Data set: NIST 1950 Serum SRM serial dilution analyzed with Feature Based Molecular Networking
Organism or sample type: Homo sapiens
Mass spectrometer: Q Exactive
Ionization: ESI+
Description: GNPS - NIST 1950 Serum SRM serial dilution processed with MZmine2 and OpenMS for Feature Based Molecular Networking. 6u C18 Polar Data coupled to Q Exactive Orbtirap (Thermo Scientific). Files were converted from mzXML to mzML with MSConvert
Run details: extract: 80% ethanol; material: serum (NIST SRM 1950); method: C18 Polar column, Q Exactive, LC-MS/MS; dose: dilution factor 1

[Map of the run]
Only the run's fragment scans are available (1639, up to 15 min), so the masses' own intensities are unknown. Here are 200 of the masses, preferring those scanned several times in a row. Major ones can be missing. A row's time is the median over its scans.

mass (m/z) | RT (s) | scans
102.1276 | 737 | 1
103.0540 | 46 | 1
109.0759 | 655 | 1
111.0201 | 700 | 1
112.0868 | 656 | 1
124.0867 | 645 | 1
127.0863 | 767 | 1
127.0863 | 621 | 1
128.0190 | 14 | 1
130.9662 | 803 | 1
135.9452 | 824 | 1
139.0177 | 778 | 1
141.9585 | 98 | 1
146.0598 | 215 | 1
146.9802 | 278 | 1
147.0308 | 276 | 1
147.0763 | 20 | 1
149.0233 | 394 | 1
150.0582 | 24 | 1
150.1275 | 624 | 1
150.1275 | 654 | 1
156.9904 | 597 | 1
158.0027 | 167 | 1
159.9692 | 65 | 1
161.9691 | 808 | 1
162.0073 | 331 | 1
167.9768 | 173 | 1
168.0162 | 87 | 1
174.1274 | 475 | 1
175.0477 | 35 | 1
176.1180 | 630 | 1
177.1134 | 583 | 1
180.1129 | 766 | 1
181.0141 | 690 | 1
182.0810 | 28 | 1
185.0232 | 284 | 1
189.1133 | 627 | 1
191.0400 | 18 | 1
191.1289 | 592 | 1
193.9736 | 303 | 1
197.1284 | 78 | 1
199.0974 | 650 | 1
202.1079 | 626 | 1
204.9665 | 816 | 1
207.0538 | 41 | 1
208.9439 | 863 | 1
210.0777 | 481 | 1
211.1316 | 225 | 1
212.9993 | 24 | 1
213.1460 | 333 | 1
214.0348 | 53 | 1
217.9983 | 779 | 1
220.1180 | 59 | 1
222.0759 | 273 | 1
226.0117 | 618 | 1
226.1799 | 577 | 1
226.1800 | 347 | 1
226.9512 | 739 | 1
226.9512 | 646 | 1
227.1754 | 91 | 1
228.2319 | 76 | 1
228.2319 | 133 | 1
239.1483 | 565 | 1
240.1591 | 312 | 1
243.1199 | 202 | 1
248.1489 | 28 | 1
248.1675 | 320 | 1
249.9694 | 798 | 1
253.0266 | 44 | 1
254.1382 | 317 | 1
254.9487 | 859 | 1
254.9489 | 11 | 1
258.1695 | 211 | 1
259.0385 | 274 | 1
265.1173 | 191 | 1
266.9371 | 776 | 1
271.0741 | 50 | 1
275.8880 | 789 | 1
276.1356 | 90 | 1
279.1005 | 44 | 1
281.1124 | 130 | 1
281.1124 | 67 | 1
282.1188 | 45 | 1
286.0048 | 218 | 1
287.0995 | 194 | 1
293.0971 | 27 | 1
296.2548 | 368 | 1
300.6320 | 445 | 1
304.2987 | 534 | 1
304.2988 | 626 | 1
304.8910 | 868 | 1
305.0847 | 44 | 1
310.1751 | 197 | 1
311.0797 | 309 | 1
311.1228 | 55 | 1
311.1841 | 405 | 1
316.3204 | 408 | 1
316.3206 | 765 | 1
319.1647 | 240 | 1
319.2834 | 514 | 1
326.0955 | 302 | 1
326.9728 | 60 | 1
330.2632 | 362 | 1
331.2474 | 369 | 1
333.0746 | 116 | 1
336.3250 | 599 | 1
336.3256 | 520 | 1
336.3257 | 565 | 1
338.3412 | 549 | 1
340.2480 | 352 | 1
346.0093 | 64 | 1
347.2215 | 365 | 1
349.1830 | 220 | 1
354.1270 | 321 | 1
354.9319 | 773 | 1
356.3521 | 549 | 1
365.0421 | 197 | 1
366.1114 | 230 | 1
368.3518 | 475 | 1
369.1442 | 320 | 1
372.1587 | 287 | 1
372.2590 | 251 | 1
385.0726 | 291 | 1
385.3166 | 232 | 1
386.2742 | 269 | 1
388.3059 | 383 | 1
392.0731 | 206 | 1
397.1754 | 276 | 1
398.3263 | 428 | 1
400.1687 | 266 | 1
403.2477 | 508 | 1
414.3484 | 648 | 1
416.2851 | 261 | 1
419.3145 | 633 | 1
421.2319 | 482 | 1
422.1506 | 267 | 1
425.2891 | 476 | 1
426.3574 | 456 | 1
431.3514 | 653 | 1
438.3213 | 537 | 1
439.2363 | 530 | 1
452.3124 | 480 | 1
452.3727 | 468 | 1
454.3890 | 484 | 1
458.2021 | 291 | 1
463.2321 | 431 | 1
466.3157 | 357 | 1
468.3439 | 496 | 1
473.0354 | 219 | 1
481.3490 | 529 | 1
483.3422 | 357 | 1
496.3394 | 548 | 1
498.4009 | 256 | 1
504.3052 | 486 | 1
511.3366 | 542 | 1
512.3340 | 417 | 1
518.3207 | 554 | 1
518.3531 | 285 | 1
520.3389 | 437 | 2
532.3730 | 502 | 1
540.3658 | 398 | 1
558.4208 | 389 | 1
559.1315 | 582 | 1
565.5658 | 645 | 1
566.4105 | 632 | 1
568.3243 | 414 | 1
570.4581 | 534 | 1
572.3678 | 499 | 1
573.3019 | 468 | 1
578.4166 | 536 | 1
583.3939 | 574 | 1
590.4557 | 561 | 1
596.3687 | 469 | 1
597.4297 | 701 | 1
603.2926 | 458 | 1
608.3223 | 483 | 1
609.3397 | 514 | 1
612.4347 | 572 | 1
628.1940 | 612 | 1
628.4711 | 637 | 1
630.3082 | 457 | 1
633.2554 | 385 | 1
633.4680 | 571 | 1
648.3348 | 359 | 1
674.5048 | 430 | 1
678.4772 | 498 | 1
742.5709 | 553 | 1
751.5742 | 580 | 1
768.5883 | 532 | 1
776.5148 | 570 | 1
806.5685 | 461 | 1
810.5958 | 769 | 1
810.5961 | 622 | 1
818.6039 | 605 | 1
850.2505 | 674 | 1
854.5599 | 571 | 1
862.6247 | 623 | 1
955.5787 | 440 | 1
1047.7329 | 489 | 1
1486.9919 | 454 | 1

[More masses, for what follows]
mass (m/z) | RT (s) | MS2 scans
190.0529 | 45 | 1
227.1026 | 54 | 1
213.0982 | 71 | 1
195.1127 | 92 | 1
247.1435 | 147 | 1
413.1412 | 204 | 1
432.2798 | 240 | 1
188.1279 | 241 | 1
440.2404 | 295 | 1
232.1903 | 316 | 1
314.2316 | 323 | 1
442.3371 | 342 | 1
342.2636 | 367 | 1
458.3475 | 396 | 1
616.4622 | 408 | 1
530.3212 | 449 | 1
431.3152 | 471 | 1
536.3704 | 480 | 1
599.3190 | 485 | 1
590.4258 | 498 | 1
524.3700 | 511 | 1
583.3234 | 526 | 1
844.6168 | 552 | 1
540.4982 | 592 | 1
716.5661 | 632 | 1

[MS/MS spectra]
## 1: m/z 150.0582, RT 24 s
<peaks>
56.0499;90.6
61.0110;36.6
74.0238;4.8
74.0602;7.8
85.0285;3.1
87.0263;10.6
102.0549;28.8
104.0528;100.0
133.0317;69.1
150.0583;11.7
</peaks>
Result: Putatively Methionine (C5H11NO2S, [M+H]+): CSCCC(N)C(=O)O.
Peaks:
56.0499 C3H6N+
61.0110 C2H5S+
74.0238 C2H4NO2+
74.0602 C3H8NO+
85.0285 C4H5O2+
87.0263 C4H7S+
102.0549 C4H8NO2+
104.0528 C4H10NS+
133.0317 C5H9O2S+
150.0583 precursor

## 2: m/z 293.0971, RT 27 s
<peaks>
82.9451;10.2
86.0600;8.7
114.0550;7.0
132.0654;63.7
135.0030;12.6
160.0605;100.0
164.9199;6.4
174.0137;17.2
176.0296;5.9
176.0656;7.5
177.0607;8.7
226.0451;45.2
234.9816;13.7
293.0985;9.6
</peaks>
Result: Tentatively EDTA, O=C(O)CN(CCN(CC(=O)O)CC(=O)O)CC(=O)O (C10H16N2O8, [M+H]+). Confidence 0.53. Class: Carboxylic acids and derivatives.
Peaks:
86.0600 C4H8NO+
114.0550 C5H8NO2+
132.0654 C5H10NO3+
135.0030 C2H3N2O5+
160.0605 C6H10NO4+
293.0985 precursor
Candidates for C10H16N2O8 [M+H]+, with the chance of each:
EDTA, O=C(O)CN(CCN(CC(=O)O)CC(=O)O)CC(=O)O 53%
CC(=O)ON(CCN(CC(=O)O)CC(=O)O)CC(=O)O 5%
O=CC(O)N(CCN(CC(=O)O)CC(=O)O)CC(=O)O 5%
CN(CCN(C)C(C(=O)O)C(=O)O)C(C(=O)O)C(=O)O 4%
O=COCN(CCN(COC=O)CC(=O)O)CC(=O)O 4%
not listed 29%

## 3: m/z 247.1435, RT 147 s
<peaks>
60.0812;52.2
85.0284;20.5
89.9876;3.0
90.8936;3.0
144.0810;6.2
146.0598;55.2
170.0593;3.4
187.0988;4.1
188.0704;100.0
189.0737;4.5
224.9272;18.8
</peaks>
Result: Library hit: Hypaphorine; C14H18N2O2; [M+H]+; C[N+](C)(C)C(Cc1c[nH]c2ccccc12)C(=O)[O-].
Peaks:
60.0812 C3H10N+ protonated trimethylamine
144.0810 C10H10N+
146.0598 C9H8NO+
170.0593 C11H8NO+
188.0704 C11H10NO2+

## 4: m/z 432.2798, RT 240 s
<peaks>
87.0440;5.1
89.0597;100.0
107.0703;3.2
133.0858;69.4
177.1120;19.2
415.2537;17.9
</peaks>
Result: Likely Nonaethylene glycol, OCCOCCOCCOCCOCCOCCOCCOCCOCCO (C18H38O10, [M+NH4]+). Confidence 0.88.
Peaks:
87.0440 C4H7O2+
89.0597 C4H9O2+
133.0858 C6H13O3+
177.1120 C8H17O4+
415.2537 C18H39O10+
Candidates for C18H38O10 [M+NH4]+, with the chance of each:
Nonaethylene glycol, OCCOCCOCCOCCOCCOCCOCCOCCOCCO 88%
not listed 12%

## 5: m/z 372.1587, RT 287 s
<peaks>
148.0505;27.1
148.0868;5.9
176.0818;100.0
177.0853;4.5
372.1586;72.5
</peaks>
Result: [M+H]+ of C19H22ClN5O: Trazodone, O=c1n(CCCN2CCN(c3cccc(Cl)c3)CC2)nc2ccccn12. Confidence 1.00. Class: Diazinanes.
Peaks:
148.0505 C7H6N3O+
148.0868 C8H10N3+
176.0818 C9H10N3O+
372.1586 precursor
Candidates for C19H22ClN5O [M+H]+, with the chance of each:
Trazodone, O=c1n(CCCN2CCN(c3cccc(Cl)c3)CC2)nc2ccccn12 100%
not listed 0%

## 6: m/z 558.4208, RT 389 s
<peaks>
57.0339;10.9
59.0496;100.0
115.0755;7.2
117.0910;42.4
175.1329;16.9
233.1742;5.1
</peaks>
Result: [M+NH4]+ of C27H56O10: PPG (9), CC(O)COC(C)COC(C)COC(C)COC(C)COC(C)COC(C)COC(C)COC(C)CO. Confidence 0.97.
Peaks:
57.0339 C3H5O+
59.0496 C3H7O+
115.0755 C6H11O2+
117.0910 C6H13O2+
175.1329 C9H19O3+
233.1742 C12H25O4+
Candidates for C27H56O10 [M+NH4]+, with the chance of each:
PPG (9), CC(O)COC(C)COC(C)COC(C)COC(C)COC(C)COC(C)COC(C)COC(C)CO 97%
not listed 3%

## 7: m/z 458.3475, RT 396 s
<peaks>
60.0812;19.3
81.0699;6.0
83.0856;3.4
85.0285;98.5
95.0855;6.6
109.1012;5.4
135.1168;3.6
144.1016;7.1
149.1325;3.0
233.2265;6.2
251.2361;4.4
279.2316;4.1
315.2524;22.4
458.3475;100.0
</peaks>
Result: Lipid: CAR 18:1;O2 (C25H47NO6, [M+H]+).
Peaks:
60.0812 C3H10N+
81.0699 C6H9+
85.0285 C4H5O2+
95.0855 C7H11+
109.1012 C8H13+
144.1016 C7H14NO2+
233.2265 C17H29+
251.2361 C17H31O+
279.2316 C18H31O2+
315.2524 C18H35O4+
458.3475 precursor

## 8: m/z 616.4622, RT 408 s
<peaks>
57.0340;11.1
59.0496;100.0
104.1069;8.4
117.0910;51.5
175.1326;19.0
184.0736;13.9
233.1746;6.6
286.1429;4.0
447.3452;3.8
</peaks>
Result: Likely PPG (10), CC(O)COC(C)COC(C)COC(C)COC(C)COC(C)COC(C)COC(C)COC(C)COC(C)CO (C30H62O11, [M+NH4]+). Confidence 0.80.
Peaks:
57.0340 C3H5O+
59.0496 C3H7O+
117.0910 C6H13O2+
175.1326 C9H19O3+
233.1746 C12H25O4+
Candidates for C30H62O11 [M+NH4]+, with the chance of each:
PPG (10), CC(O)COC(C)COC(C)COC(C)COC(C)COC(C)COC(C)COC(C)COC(C)COC(C)CO 80%
CC(O)COC(C)COC(C)COC(C)COC(C)COCC(C)OCC(C)OCC(C)OCC(C)OCC(C)O 6%
not listed 14%

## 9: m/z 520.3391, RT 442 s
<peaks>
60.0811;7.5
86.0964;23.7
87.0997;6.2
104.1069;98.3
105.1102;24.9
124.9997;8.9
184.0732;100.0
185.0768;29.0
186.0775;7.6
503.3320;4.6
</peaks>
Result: LPC 18:2, C26H50NO7P, [M+H]+; lysophosphatidylcholine by its class-specific fragments.
Peaks:
60.0811 C3H10N+
86.0964 C5H12N+
104.1069 C5H14NO+
124.9997 C2H6O4P+
184.0732 C5H15NO4P+

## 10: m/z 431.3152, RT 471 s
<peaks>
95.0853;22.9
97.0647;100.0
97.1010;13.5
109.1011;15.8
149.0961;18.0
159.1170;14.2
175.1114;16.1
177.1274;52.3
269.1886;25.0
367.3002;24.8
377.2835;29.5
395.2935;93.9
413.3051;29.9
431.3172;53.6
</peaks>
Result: Level 3: C27H42O4 | [M+H]+ | CC(CCCC(C)C1CCC2C3C(O)CC4=CC(=O)CCC4(C)C3CCC12C)C(=O)O or isomer Could also be CC(CCCC(C)C1CCC2C3C(O)C=C4CC(=O)CCC4(C)C3CCC12C)C(=O)O.
Peaks:
95.0853 C7H11+
97.0647 C6H9O+
109.1011 C8H13+
149.0961 C10H13O+
159.1170 C12H15+
175.1114 C12H15O+
177.1274 C12H17O+
367.3002 C26H39O+
377.2835 C27H37O+
395.2935 C27H39O2+
413.3051 C27H41O3+
431.3172 precursor

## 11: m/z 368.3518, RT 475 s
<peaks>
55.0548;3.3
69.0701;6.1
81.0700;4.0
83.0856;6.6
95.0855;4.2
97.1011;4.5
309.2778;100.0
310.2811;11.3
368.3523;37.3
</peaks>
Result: Tentatively the lipid FA 18:1 ester of choline (C23H46NO2, [M]+). Confidence 0.65.
Peaks:
69.0701 C5H9+
81.0700 C6H9+
83.0856 C6H11+
95.0855 C7H11+
97.1011 C7H13+
309.2778 C20H37O2+
368.3523 precursor

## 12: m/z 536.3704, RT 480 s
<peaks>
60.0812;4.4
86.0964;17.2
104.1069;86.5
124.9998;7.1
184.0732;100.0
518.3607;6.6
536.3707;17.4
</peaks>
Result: [M+H]+ of LPC 19:1, C27H54NO7P (rule-based lipid annotation).
Peaks:
60.0812 C3H10N+
86.0964 C5H12N+
104.1069 C5H14NO+
124.9998 C2H6O4P+
184.0732 C5H15NO4P+
518.3607 C27H53NO6P+
536.3707 precursor

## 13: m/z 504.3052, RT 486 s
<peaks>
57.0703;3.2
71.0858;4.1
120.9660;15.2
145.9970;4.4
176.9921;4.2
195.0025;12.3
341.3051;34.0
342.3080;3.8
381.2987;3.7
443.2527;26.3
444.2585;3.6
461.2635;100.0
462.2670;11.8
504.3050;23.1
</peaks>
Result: LPE 18:0, C23H48NO7P, [M+Na]+ (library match).
Peaks:
145.9970 C2H6NNaO3P+
176.9921 C3H7NaO5P+
195.0025 C3H9NaO6P+
341.3051 C21H41O3+
381.2987 C21H42NaO4+
443.2527 C21H41NaO6P+
461.2635 C21H43NaO7P+
504.3050 precursor

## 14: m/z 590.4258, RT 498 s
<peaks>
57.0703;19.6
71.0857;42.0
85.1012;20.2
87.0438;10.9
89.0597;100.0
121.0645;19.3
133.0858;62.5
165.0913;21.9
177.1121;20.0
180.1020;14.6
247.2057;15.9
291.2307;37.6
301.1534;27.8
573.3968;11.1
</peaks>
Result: [M+NH4]+ of C31H56O9; a weak lead is CCCCCCCCCc1ccc(OCCOCCOCCOCCOCCOCCOCCOCCO)cc1 or something close to it. Confidence 0.53.
Peaks:
57.0703 C4H9+
71.0857 C5H11+
85.1012 C6H13+
87.0438 C4H7O2+
121.0645 C8H9O+
165.0913 C10H13O2+
180.1020 C10H14NO2+
247.2057 C17H27O+
291.2307 C19H31O2+
Candidates for C31H56O9 [M+NH4]+, with the chance of each:
CCCCCCCCCc1ccc(OCCOCCOCCOCCOCCOCCOCCOCCO)cc1 42%
CCCCCCC(C)(C)c1ccc(OCCOCCOCCOCCOCCOCCOCCOCCO)cc1 7%
CCC(C)CCC(CC)c1ccc(OCCOCCOCCOCCOCCOCCOCCOCCO)cc1 3%
not listed 48%

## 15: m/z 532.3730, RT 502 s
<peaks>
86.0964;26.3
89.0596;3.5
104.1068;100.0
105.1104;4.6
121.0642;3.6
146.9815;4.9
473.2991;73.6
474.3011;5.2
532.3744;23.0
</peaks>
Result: C26H56NO6P, seen as [M+Na]+: LPC O-18:0.
Peaks:
86.0964 C5H12N+
104.1068 C5H14NO+
146.9815 C2H5NaO4P+
473.2991 C23H47NaO6P+
532.3744 precursor

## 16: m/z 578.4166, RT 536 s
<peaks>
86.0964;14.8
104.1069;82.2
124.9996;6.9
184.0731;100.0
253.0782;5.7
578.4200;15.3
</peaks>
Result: LPC 22:1, C30H60NO7P, [M+H]+; lysophosphatidylcholine by its class-specific fragments.
Peaks:
86.0964 C5H12N+
104.1069 C5H14NO+
124.9996 C2H6O4P+
184.0731 C5H15NO4P+
578.4200 precursor

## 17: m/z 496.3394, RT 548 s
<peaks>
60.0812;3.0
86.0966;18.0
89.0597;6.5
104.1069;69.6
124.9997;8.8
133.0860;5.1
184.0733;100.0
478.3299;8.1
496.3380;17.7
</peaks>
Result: Fragments are those of a lysophosphatidylcholine. Mass fits LPC 16:0, C24H50NO7P, as [M+H]+. The spectrum gives chain length, not branching or attachment site.
Peaks:
86.0966 C5H12N+
104.1069 C5H14NO+
124.9997 C2H6O4P+
184.0733 C5H15NO4P+
478.3299 C24H49NO6P+
496.3380 precursor

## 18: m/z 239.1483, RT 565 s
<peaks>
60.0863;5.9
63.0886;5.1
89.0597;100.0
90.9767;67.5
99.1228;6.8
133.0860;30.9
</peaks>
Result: [M+H]+ of C10H22O6; probably pentaethylene glycol, OCCOCCOCCOCCOCCO or a near isomer. Confidence 0.80. Class: Organooxygen compounds.
Peaks:
89.0597 C4H9O2+
133.0860 C6H13O3+
Candidates for C10H22O6 [M+H]+, with the chance of each:
pentaethylene glycol, OCCOCCOCCOCCOCCO 43%
not listed 57%

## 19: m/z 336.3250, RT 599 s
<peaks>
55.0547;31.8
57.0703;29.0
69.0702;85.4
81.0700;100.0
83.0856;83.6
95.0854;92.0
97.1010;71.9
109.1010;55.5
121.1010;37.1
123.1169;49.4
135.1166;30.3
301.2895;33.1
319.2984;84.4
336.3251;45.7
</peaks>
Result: Tentatively the lipid FA 22:2 amide (C22H41NO, [M+H]+). Confidence 0.92.
Peaks:
55.0547 C4H7+
57.0703 C4H9+
69.0702 C5H9+
81.0700 C6H9+
83.0856 C6H11+
95.0854 C7H11+
97.1010 C7H13+
109.1010 C8H13+
121.1010 C9H13+
123.1169 C9H15+
135.1166 C10H15+
301.2895 C22H37+
319.2984 C22H39O+
336.3251 precursor

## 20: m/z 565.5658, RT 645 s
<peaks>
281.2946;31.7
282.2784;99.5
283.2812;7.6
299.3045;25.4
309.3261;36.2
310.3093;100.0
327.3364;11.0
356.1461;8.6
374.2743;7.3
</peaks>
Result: [M+H]+ of C36H72N2O2; probably N-[2-(hexadecanoylamino)ethyl]octadecanamide, CCCCCCCCCCCCCCCCCC(=O)NCCNC(=O)CCCCCCCCCCCCCCC or a near isomer. Confidence 0.73. Class: Fatty Acyls.
Peaks:
281.2946 C18H37N2+
282.2784 C18H36NO+
299.3045 C18H39N2O+
309.3261 C20H41N2+
310.3093 C20H40NO+
327.3364 C20H43N2O+

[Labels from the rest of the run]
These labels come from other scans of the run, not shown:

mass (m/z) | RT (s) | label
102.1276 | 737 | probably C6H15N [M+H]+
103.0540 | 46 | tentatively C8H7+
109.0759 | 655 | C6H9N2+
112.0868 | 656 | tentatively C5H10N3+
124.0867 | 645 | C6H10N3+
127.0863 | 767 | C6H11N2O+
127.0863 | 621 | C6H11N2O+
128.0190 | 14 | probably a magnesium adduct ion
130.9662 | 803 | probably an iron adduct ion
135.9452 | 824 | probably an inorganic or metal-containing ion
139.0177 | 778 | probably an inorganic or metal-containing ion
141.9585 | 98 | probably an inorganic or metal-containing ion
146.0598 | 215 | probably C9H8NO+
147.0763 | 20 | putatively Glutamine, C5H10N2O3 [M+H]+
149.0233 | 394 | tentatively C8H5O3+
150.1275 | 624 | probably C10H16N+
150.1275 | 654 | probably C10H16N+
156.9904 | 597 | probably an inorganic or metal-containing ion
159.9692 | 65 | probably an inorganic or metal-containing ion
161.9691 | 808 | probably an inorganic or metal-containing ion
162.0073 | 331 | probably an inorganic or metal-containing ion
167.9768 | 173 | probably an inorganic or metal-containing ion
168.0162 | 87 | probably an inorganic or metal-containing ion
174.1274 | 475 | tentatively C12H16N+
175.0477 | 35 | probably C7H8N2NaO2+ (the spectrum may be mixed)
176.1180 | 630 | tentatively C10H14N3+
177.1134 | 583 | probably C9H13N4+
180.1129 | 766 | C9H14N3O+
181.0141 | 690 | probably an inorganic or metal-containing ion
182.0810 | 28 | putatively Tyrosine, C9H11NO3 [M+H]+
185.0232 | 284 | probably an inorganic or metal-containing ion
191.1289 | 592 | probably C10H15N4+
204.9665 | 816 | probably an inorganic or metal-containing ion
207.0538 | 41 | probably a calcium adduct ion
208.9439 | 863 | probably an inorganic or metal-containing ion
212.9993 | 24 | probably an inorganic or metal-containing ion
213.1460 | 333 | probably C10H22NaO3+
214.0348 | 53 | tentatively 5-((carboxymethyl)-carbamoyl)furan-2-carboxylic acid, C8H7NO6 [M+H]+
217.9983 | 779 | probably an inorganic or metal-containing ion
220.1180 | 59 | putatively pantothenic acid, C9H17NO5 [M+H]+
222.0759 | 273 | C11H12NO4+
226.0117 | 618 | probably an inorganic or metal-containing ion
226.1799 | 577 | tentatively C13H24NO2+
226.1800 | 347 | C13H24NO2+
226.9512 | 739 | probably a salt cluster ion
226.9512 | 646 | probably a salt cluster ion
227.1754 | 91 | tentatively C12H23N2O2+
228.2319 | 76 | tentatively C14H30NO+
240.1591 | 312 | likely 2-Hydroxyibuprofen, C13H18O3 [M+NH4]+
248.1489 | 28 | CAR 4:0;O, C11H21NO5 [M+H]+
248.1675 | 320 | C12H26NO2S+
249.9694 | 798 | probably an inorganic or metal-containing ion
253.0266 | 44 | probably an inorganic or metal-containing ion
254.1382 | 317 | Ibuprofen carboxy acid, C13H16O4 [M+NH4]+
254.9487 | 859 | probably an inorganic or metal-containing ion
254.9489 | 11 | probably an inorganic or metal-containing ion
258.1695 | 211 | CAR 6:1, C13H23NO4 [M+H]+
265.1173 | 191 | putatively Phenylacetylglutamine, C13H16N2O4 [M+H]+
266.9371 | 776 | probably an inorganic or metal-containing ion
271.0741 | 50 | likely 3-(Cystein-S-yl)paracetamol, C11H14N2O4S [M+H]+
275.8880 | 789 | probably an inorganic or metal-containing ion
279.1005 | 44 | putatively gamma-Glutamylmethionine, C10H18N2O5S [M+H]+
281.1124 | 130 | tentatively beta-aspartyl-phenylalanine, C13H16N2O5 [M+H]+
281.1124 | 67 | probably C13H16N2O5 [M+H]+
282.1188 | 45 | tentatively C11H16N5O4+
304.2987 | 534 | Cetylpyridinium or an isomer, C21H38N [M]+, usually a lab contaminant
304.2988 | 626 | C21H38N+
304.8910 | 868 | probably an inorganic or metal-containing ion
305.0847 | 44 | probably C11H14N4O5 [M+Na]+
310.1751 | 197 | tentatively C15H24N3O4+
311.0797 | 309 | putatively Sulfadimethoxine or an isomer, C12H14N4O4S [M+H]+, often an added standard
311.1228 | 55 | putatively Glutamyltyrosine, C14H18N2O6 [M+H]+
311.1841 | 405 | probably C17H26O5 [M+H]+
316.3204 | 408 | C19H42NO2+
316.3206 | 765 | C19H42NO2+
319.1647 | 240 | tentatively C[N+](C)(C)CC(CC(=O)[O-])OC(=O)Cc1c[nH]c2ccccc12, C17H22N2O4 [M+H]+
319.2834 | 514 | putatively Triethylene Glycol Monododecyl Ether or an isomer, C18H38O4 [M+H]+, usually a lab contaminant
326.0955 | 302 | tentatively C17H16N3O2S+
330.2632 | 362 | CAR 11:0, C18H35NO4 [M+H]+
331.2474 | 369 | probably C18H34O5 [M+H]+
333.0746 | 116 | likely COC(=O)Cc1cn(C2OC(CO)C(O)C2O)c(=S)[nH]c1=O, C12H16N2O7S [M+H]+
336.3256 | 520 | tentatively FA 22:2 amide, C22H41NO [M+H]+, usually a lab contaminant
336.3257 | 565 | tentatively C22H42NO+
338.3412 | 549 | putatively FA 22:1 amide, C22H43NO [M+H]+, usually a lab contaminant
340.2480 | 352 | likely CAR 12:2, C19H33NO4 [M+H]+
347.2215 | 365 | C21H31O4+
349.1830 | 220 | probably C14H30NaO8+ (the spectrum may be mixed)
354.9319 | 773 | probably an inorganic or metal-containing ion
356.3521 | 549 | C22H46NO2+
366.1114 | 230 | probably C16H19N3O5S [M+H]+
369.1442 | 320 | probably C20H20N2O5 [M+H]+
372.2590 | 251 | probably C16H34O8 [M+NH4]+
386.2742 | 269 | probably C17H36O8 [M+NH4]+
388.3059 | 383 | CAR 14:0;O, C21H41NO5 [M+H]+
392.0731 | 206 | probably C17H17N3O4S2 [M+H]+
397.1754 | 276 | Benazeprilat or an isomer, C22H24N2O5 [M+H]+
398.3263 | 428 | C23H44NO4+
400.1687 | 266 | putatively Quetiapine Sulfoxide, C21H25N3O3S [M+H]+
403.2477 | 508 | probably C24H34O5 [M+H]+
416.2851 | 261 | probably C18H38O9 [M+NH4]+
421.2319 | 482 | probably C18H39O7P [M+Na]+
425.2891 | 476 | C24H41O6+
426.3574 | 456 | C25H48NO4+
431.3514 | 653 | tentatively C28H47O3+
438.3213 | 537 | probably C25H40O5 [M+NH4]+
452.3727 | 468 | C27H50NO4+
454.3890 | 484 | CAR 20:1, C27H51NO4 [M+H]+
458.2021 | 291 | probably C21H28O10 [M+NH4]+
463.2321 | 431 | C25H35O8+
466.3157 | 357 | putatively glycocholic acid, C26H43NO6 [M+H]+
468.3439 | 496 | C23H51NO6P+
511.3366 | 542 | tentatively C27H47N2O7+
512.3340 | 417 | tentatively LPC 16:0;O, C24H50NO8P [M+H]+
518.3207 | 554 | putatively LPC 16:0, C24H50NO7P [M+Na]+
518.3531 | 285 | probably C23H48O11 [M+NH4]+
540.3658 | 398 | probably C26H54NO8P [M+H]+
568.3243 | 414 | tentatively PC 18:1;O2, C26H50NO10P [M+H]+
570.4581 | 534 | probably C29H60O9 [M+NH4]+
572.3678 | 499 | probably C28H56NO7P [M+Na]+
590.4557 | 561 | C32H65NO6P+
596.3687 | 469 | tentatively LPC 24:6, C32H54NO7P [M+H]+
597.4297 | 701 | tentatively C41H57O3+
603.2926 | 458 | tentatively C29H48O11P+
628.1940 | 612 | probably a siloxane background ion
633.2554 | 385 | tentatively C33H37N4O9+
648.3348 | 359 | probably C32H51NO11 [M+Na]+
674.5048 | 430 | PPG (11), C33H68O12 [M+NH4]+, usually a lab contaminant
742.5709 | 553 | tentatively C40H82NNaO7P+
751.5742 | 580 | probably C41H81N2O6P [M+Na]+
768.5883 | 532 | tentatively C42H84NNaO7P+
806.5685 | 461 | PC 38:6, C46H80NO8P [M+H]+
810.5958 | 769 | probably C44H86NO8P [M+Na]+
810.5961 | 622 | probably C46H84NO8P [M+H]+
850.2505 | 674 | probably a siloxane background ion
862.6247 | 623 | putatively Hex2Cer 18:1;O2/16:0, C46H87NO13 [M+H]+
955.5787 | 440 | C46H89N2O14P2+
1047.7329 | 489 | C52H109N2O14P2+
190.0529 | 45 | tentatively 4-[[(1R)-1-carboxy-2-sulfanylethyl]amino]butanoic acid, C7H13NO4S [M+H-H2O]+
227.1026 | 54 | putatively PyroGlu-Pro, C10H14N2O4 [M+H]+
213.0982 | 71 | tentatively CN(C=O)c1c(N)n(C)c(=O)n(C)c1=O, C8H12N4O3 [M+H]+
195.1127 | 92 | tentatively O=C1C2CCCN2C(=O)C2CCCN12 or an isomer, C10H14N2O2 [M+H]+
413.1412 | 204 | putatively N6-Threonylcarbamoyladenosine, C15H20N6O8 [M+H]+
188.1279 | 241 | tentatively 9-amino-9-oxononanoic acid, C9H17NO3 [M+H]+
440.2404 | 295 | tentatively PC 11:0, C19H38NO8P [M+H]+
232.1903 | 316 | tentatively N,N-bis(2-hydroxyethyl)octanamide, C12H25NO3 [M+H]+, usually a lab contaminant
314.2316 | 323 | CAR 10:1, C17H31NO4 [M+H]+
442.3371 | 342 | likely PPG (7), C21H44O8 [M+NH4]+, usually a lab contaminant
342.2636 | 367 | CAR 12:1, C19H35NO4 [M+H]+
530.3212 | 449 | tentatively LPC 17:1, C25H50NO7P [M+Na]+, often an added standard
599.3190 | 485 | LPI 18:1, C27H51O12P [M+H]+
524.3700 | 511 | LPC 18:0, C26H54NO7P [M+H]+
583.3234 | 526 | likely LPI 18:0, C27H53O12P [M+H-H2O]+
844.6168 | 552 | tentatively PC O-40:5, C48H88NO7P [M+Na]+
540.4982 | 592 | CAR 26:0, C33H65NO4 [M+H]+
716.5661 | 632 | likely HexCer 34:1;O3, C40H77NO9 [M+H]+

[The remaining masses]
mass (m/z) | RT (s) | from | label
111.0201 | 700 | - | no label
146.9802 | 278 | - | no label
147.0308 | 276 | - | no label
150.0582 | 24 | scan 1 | putatively Methionine, C5H11NO2S [M+H]+
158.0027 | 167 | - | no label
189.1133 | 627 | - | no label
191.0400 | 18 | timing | probably [M+2Na-H]+ of the molecule that gives 147.0763 (putatively Glutamine)
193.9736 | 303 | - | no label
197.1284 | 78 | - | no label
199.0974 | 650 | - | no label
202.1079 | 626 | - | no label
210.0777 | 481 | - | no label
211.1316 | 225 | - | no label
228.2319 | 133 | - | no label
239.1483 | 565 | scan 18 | likely pentaethylene glycol or an isomer, C10H22O6 [M+H]+, usually a lab contaminant
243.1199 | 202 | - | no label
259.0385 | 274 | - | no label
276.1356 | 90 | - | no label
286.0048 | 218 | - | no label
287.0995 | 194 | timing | probably [M+Na]+ of the molecule that gives 265.1173 (putatively Phenylacetylglutamine)
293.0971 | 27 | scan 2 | tentatively EDTA, C10H16N2O8 [M+H]+, usually a lab contaminant
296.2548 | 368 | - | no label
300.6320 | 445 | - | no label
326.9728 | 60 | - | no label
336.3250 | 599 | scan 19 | tentatively FA 22:2 amide, C22H41NO [M+H]+, usually a lab contaminant
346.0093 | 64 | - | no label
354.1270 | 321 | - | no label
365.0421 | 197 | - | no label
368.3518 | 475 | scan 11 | tentatively FA 18:1 ester of choline, C23H46NO2 [M]+
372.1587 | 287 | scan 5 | Trazodone, C19H22ClN5O [M+H]+
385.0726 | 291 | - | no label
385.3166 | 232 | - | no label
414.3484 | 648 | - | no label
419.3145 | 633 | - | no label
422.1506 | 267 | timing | probably [M+Na]+ of the molecule that gives 400.1687 (putatively Quetiapine Sulfoxide)
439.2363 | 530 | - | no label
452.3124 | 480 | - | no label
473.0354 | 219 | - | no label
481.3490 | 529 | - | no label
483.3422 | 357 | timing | probably [M+NH4]+ of the molecule that gives 466.3157 (putatively glycocholic acid)
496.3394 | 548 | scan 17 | LPC 16:0, C24H50NO7P [M+H]+
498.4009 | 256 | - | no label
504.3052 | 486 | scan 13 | putatively LPE 18:0, C23H48NO7P [M+Na]+
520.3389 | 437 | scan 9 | LPC 18:2, C26H50NO7P [M+H]+
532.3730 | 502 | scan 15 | putatively LPC O-18:0, C26H56NO6P [M+Na]+
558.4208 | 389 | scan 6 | PPG (9), C27H56O10 [M+NH4]+, usually a lab contaminant
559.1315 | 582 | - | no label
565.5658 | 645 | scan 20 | likely N-[2-(hexadecanoylamino)ethyl]octadecanamide or an isomer, C36H72N2O2 [M+H]+, usually a lab contaminant
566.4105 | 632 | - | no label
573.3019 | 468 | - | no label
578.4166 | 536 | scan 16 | LPC 22:1, C30H60NO7P [M+H]+
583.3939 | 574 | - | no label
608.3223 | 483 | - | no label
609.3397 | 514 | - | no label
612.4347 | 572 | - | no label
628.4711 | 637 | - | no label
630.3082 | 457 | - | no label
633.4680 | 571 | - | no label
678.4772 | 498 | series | likely an ethoxylated polymer, in a series with steps of C2H4O
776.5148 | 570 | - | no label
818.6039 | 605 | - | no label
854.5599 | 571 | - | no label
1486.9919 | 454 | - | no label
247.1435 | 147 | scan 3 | putatively Hypaphorine, C14H18N2O2 [M+H]+
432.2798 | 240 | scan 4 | likely Nonaethylene glycol, C18H38O10 [M+NH4]+, usually a lab contaminant
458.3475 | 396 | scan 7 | CAR 18:1;O2, C25H47NO6 [M+H]+
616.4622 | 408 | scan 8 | likely PPG (10), C30H62O11 [M+NH4]+, usually a lab contaminant
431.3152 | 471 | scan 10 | tentatively CC(CCCC(C)C1CCC2C3C(O)CC4=CC(=O)CCC4(C)C3CCC12C)C(=O)O or an isomer, C27H42O4 [M+H]+
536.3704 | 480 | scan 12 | LPC 19:1, C27H54NO7P [M+H]+
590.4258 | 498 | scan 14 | tentatively CCCCCCCCCc1ccc(OCCOCCOCCOCCOCCOCCOCCOCCO)cc1 or an isomer, C31H56O9 [M+NH4]+, usually a lab contaminant

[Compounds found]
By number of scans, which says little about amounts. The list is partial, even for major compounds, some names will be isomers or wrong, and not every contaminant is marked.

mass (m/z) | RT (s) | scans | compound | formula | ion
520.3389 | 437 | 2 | LPC 18:2 | C26H50NO7P | [M+H]+
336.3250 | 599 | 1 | tentatively FA 22:2 amide, usually a lab contaminant | C22H41NO | [M+H]+
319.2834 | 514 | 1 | putatively Triethylene Glycol Monododecyl Ether or an isomer, usually a lab contaminant | C18H38O4 | [M+H]+
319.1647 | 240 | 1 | tentatively C[N+](C)(C)CC(CC(=O)[O-])OC(=O)Cc1c[nH]c2ccccc12 | C17H22N2O4 | [M+H]+
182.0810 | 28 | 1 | putatively Tyrosine | C9H11NO3 | [M+H]+
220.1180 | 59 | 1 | putatively pantothenic acid | C9H17NO5 | [M+H]+
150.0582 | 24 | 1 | putatively Methionine | C5H11NO2S | [M+H]+
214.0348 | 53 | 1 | tentatively 5-((carboxymethyl)-carbamoyl)furan-2-carboxylic acid | C8H7NO6 | [M+H]+
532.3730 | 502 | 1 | putatively LPC O-18:0 | C26H56NO6P | [M+Na]+
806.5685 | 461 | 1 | PC 38:6 | C46H80NO8P | [M+H]+
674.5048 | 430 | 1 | PPG (11), usually a lab contaminant | C33H68O12 | [M+NH4]+
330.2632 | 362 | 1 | CAR 11:0 | C18H35NO4 | [M+H]+
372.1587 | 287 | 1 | Trazodone | C19H22ClN5O | [M+H]+
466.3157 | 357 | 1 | putatively glycocholic acid | C26H43NO6 | [M+H]+
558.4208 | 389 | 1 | PPG (9), usually a lab contaminant | C27H56O10 | [M+NH4]+
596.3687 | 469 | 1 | tentatively LPC 24:6 | C32H54NO7P | [M+H]+
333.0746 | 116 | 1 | likely COC(=O)Cc1cn(C2OC(CO)C(O)C2O)c(=S)[nH]c1=O | C12H16N2O7S | [M+H]+
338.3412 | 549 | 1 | putatively FA 22:1 amide, usually a lab contaminant | C22H43NO | [M+H]+
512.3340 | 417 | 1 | tentatively LPC 16:0;O | C24H50NO8P | [M+H]+
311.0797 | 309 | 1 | putatively Sulfadimethoxine or an isomer, often an added standard | C12H14N4O4S | [M+H]+
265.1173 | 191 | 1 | putatively Phenylacetylglutamine | C13H16N2O4 | [M+H]+
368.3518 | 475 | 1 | tentatively FA 18:1 ester of choline | C23H46NO2 | [M]+
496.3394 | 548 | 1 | LPC 16:0 | C24H50NO7P | [M+H]+
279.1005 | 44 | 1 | putatively gamma-Glutamylmethionine | C10H18N2O5S | [M+H]+
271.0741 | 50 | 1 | likely 3-(Cystein-S-yl)paracetamol | C11H14N2O4S | [M+H]+
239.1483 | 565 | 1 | likely pentaethylene glycol or an isomer, usually a lab contaminant | C10H22O6 | [M+H]+
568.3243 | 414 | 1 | tentatively PC 18:1;O2 | C26H50NO10P | [M+H]+
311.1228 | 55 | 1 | putatively Glutamyltyrosine | C14H18N2O6 | [M+H]+
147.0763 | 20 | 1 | putatively Glutamine | C5H10N2O3 | [M+H]+
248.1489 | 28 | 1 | CAR 4:0;O | C11H21NO5 | [M+H]+
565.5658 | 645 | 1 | likely N-[2-(hexadecanoylamino)ethyl]octadecanamide or an isomer, usually a lab contaminant | C36H72N2O2 | [M+H]+
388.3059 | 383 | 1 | CAR 14:0;O | C21H41NO5 | [M+H]+
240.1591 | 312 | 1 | likely 2-Hydroxyibuprofen | C13H18O3 | [M+NH4]+
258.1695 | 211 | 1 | CAR 6:1 | C13H23NO4 | [M+H]+
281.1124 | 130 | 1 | tentatively beta-aspartyl-phenylalanine | C13H16N2O5 | [M+H]+
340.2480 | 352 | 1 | likely CAR 12:2 | C19H33NO4 | [M+H]+
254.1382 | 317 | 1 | Ibuprofen carboxy acid | C13H16O4 | [M+NH4]+
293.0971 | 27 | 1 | tentatively EDTA, usually a lab contaminant | C10H16N2O8 | [M+H]+
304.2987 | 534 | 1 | Cetylpyridinium or an isomer, usually a lab contaminant | C21H38N | [M]+
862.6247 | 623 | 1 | putatively Hex2Cer 18:1;O2/16:0 | C46H87NO13 | [M+H]+
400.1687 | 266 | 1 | putatively Quetiapine Sulfoxide | C21H25N3O3S | [M+H]+
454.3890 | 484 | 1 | CAR 20:1 | C27H51NO4 | [M+H]+
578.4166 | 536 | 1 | LPC 22:1 | C30H60NO7P | [M+H]+
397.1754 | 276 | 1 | Benazeprilat or an isomer | C22H24N2O5 | [M+H]+
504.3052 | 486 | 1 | putatively LPE 18:0 | C23H48NO7P | [M+Na]+
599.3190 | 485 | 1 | LPI 18:1 | C27H51O12P | [M+H]+
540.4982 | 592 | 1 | CAR 26:0 | C33H65NO4 | [M+H]+
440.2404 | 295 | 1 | tentatively PC 11:0 | C19H38NO8P | [M+H]+
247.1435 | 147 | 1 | putatively Hypaphorine | C14H18N2O2 | [M+H]+
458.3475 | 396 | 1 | CAR 18:1;O2 | C25H47NO6 | [M+H]+
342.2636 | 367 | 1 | CAR 12:1 | C19H35NO4 | [M+H]+
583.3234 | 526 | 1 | likely LPI 18:0 | C27H53O12P | [M+H-H2O]+
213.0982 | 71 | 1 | tentatively CN(C=O)c1c(N)n(C)c(=O)n(C)c1=O | C8H12N4O3 | [M+H]+
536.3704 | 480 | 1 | LPC 19:1 | C27H54NO7P | [M+H]+
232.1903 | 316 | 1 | tentatively N,N-bis(2-hydroxyethyl)octanamide, usually a lab contaminant | C12H25NO3 | [M+H]+
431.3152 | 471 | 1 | tentatively CC(CCCC(C)C1CCC2C3C(O)CC4=CC(=O)CCC4(C)C3CCC12C)C(=O)O or an isomer | C27H42O4 | [M+H]+
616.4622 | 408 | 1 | likely PPG (10), usually a lab contaminant | C30H62O11 | [M+NH4]+
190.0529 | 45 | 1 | tentatively 4-[[(1R)-1-carboxy-2-sulfanylethyl]amino]butanoic acid | C7H13NO4S | [M+H-H2O]+
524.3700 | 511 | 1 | LPC 18:0 | C26H54NO7P | [M+H]+
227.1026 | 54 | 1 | putatively PyroGlu-Pro | C10H14N2O4 | [M+H]+
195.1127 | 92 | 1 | tentatively O=C1C2CCCN2C(=O)C2CCCN12 or an isomer | C10H14N2O2 | [M+H]+
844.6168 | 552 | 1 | tentatively PC O-40:5 | C48H88NO7P | [M+Na]+
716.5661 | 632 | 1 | likely HexCer 34:1;O3 | C40H77NO9 | [M+H]+
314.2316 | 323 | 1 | CAR 10:1 | C17H31NO4 | [M+H]+
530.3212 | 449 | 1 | tentatively LPC 17:1, often an added standard | C25H50NO7P | [M+Na]+
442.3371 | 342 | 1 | likely PPG (7), usually a lab contaminant | C21H44O8 | [M+NH4]+
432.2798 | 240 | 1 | likely Nonaethylene glycol, usually a lab contaminant | C18H38O10 | [M+NH4]+
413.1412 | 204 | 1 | putatively N6-Threonylcarbamoyladenosine | C15H20N6O8 | [M+H]+
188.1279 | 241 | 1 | tentatively 9-amino-9-oxononanoic acid | C9H17NO3 | [M+H]+
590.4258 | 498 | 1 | tentatively CCCCCCCCCc1ccc(OCCOCCOCCOCCOCCOCCOCCOCCO)cc1 or an isomer, usually a lab contaminant | C31H56O9 | [M+NH4]+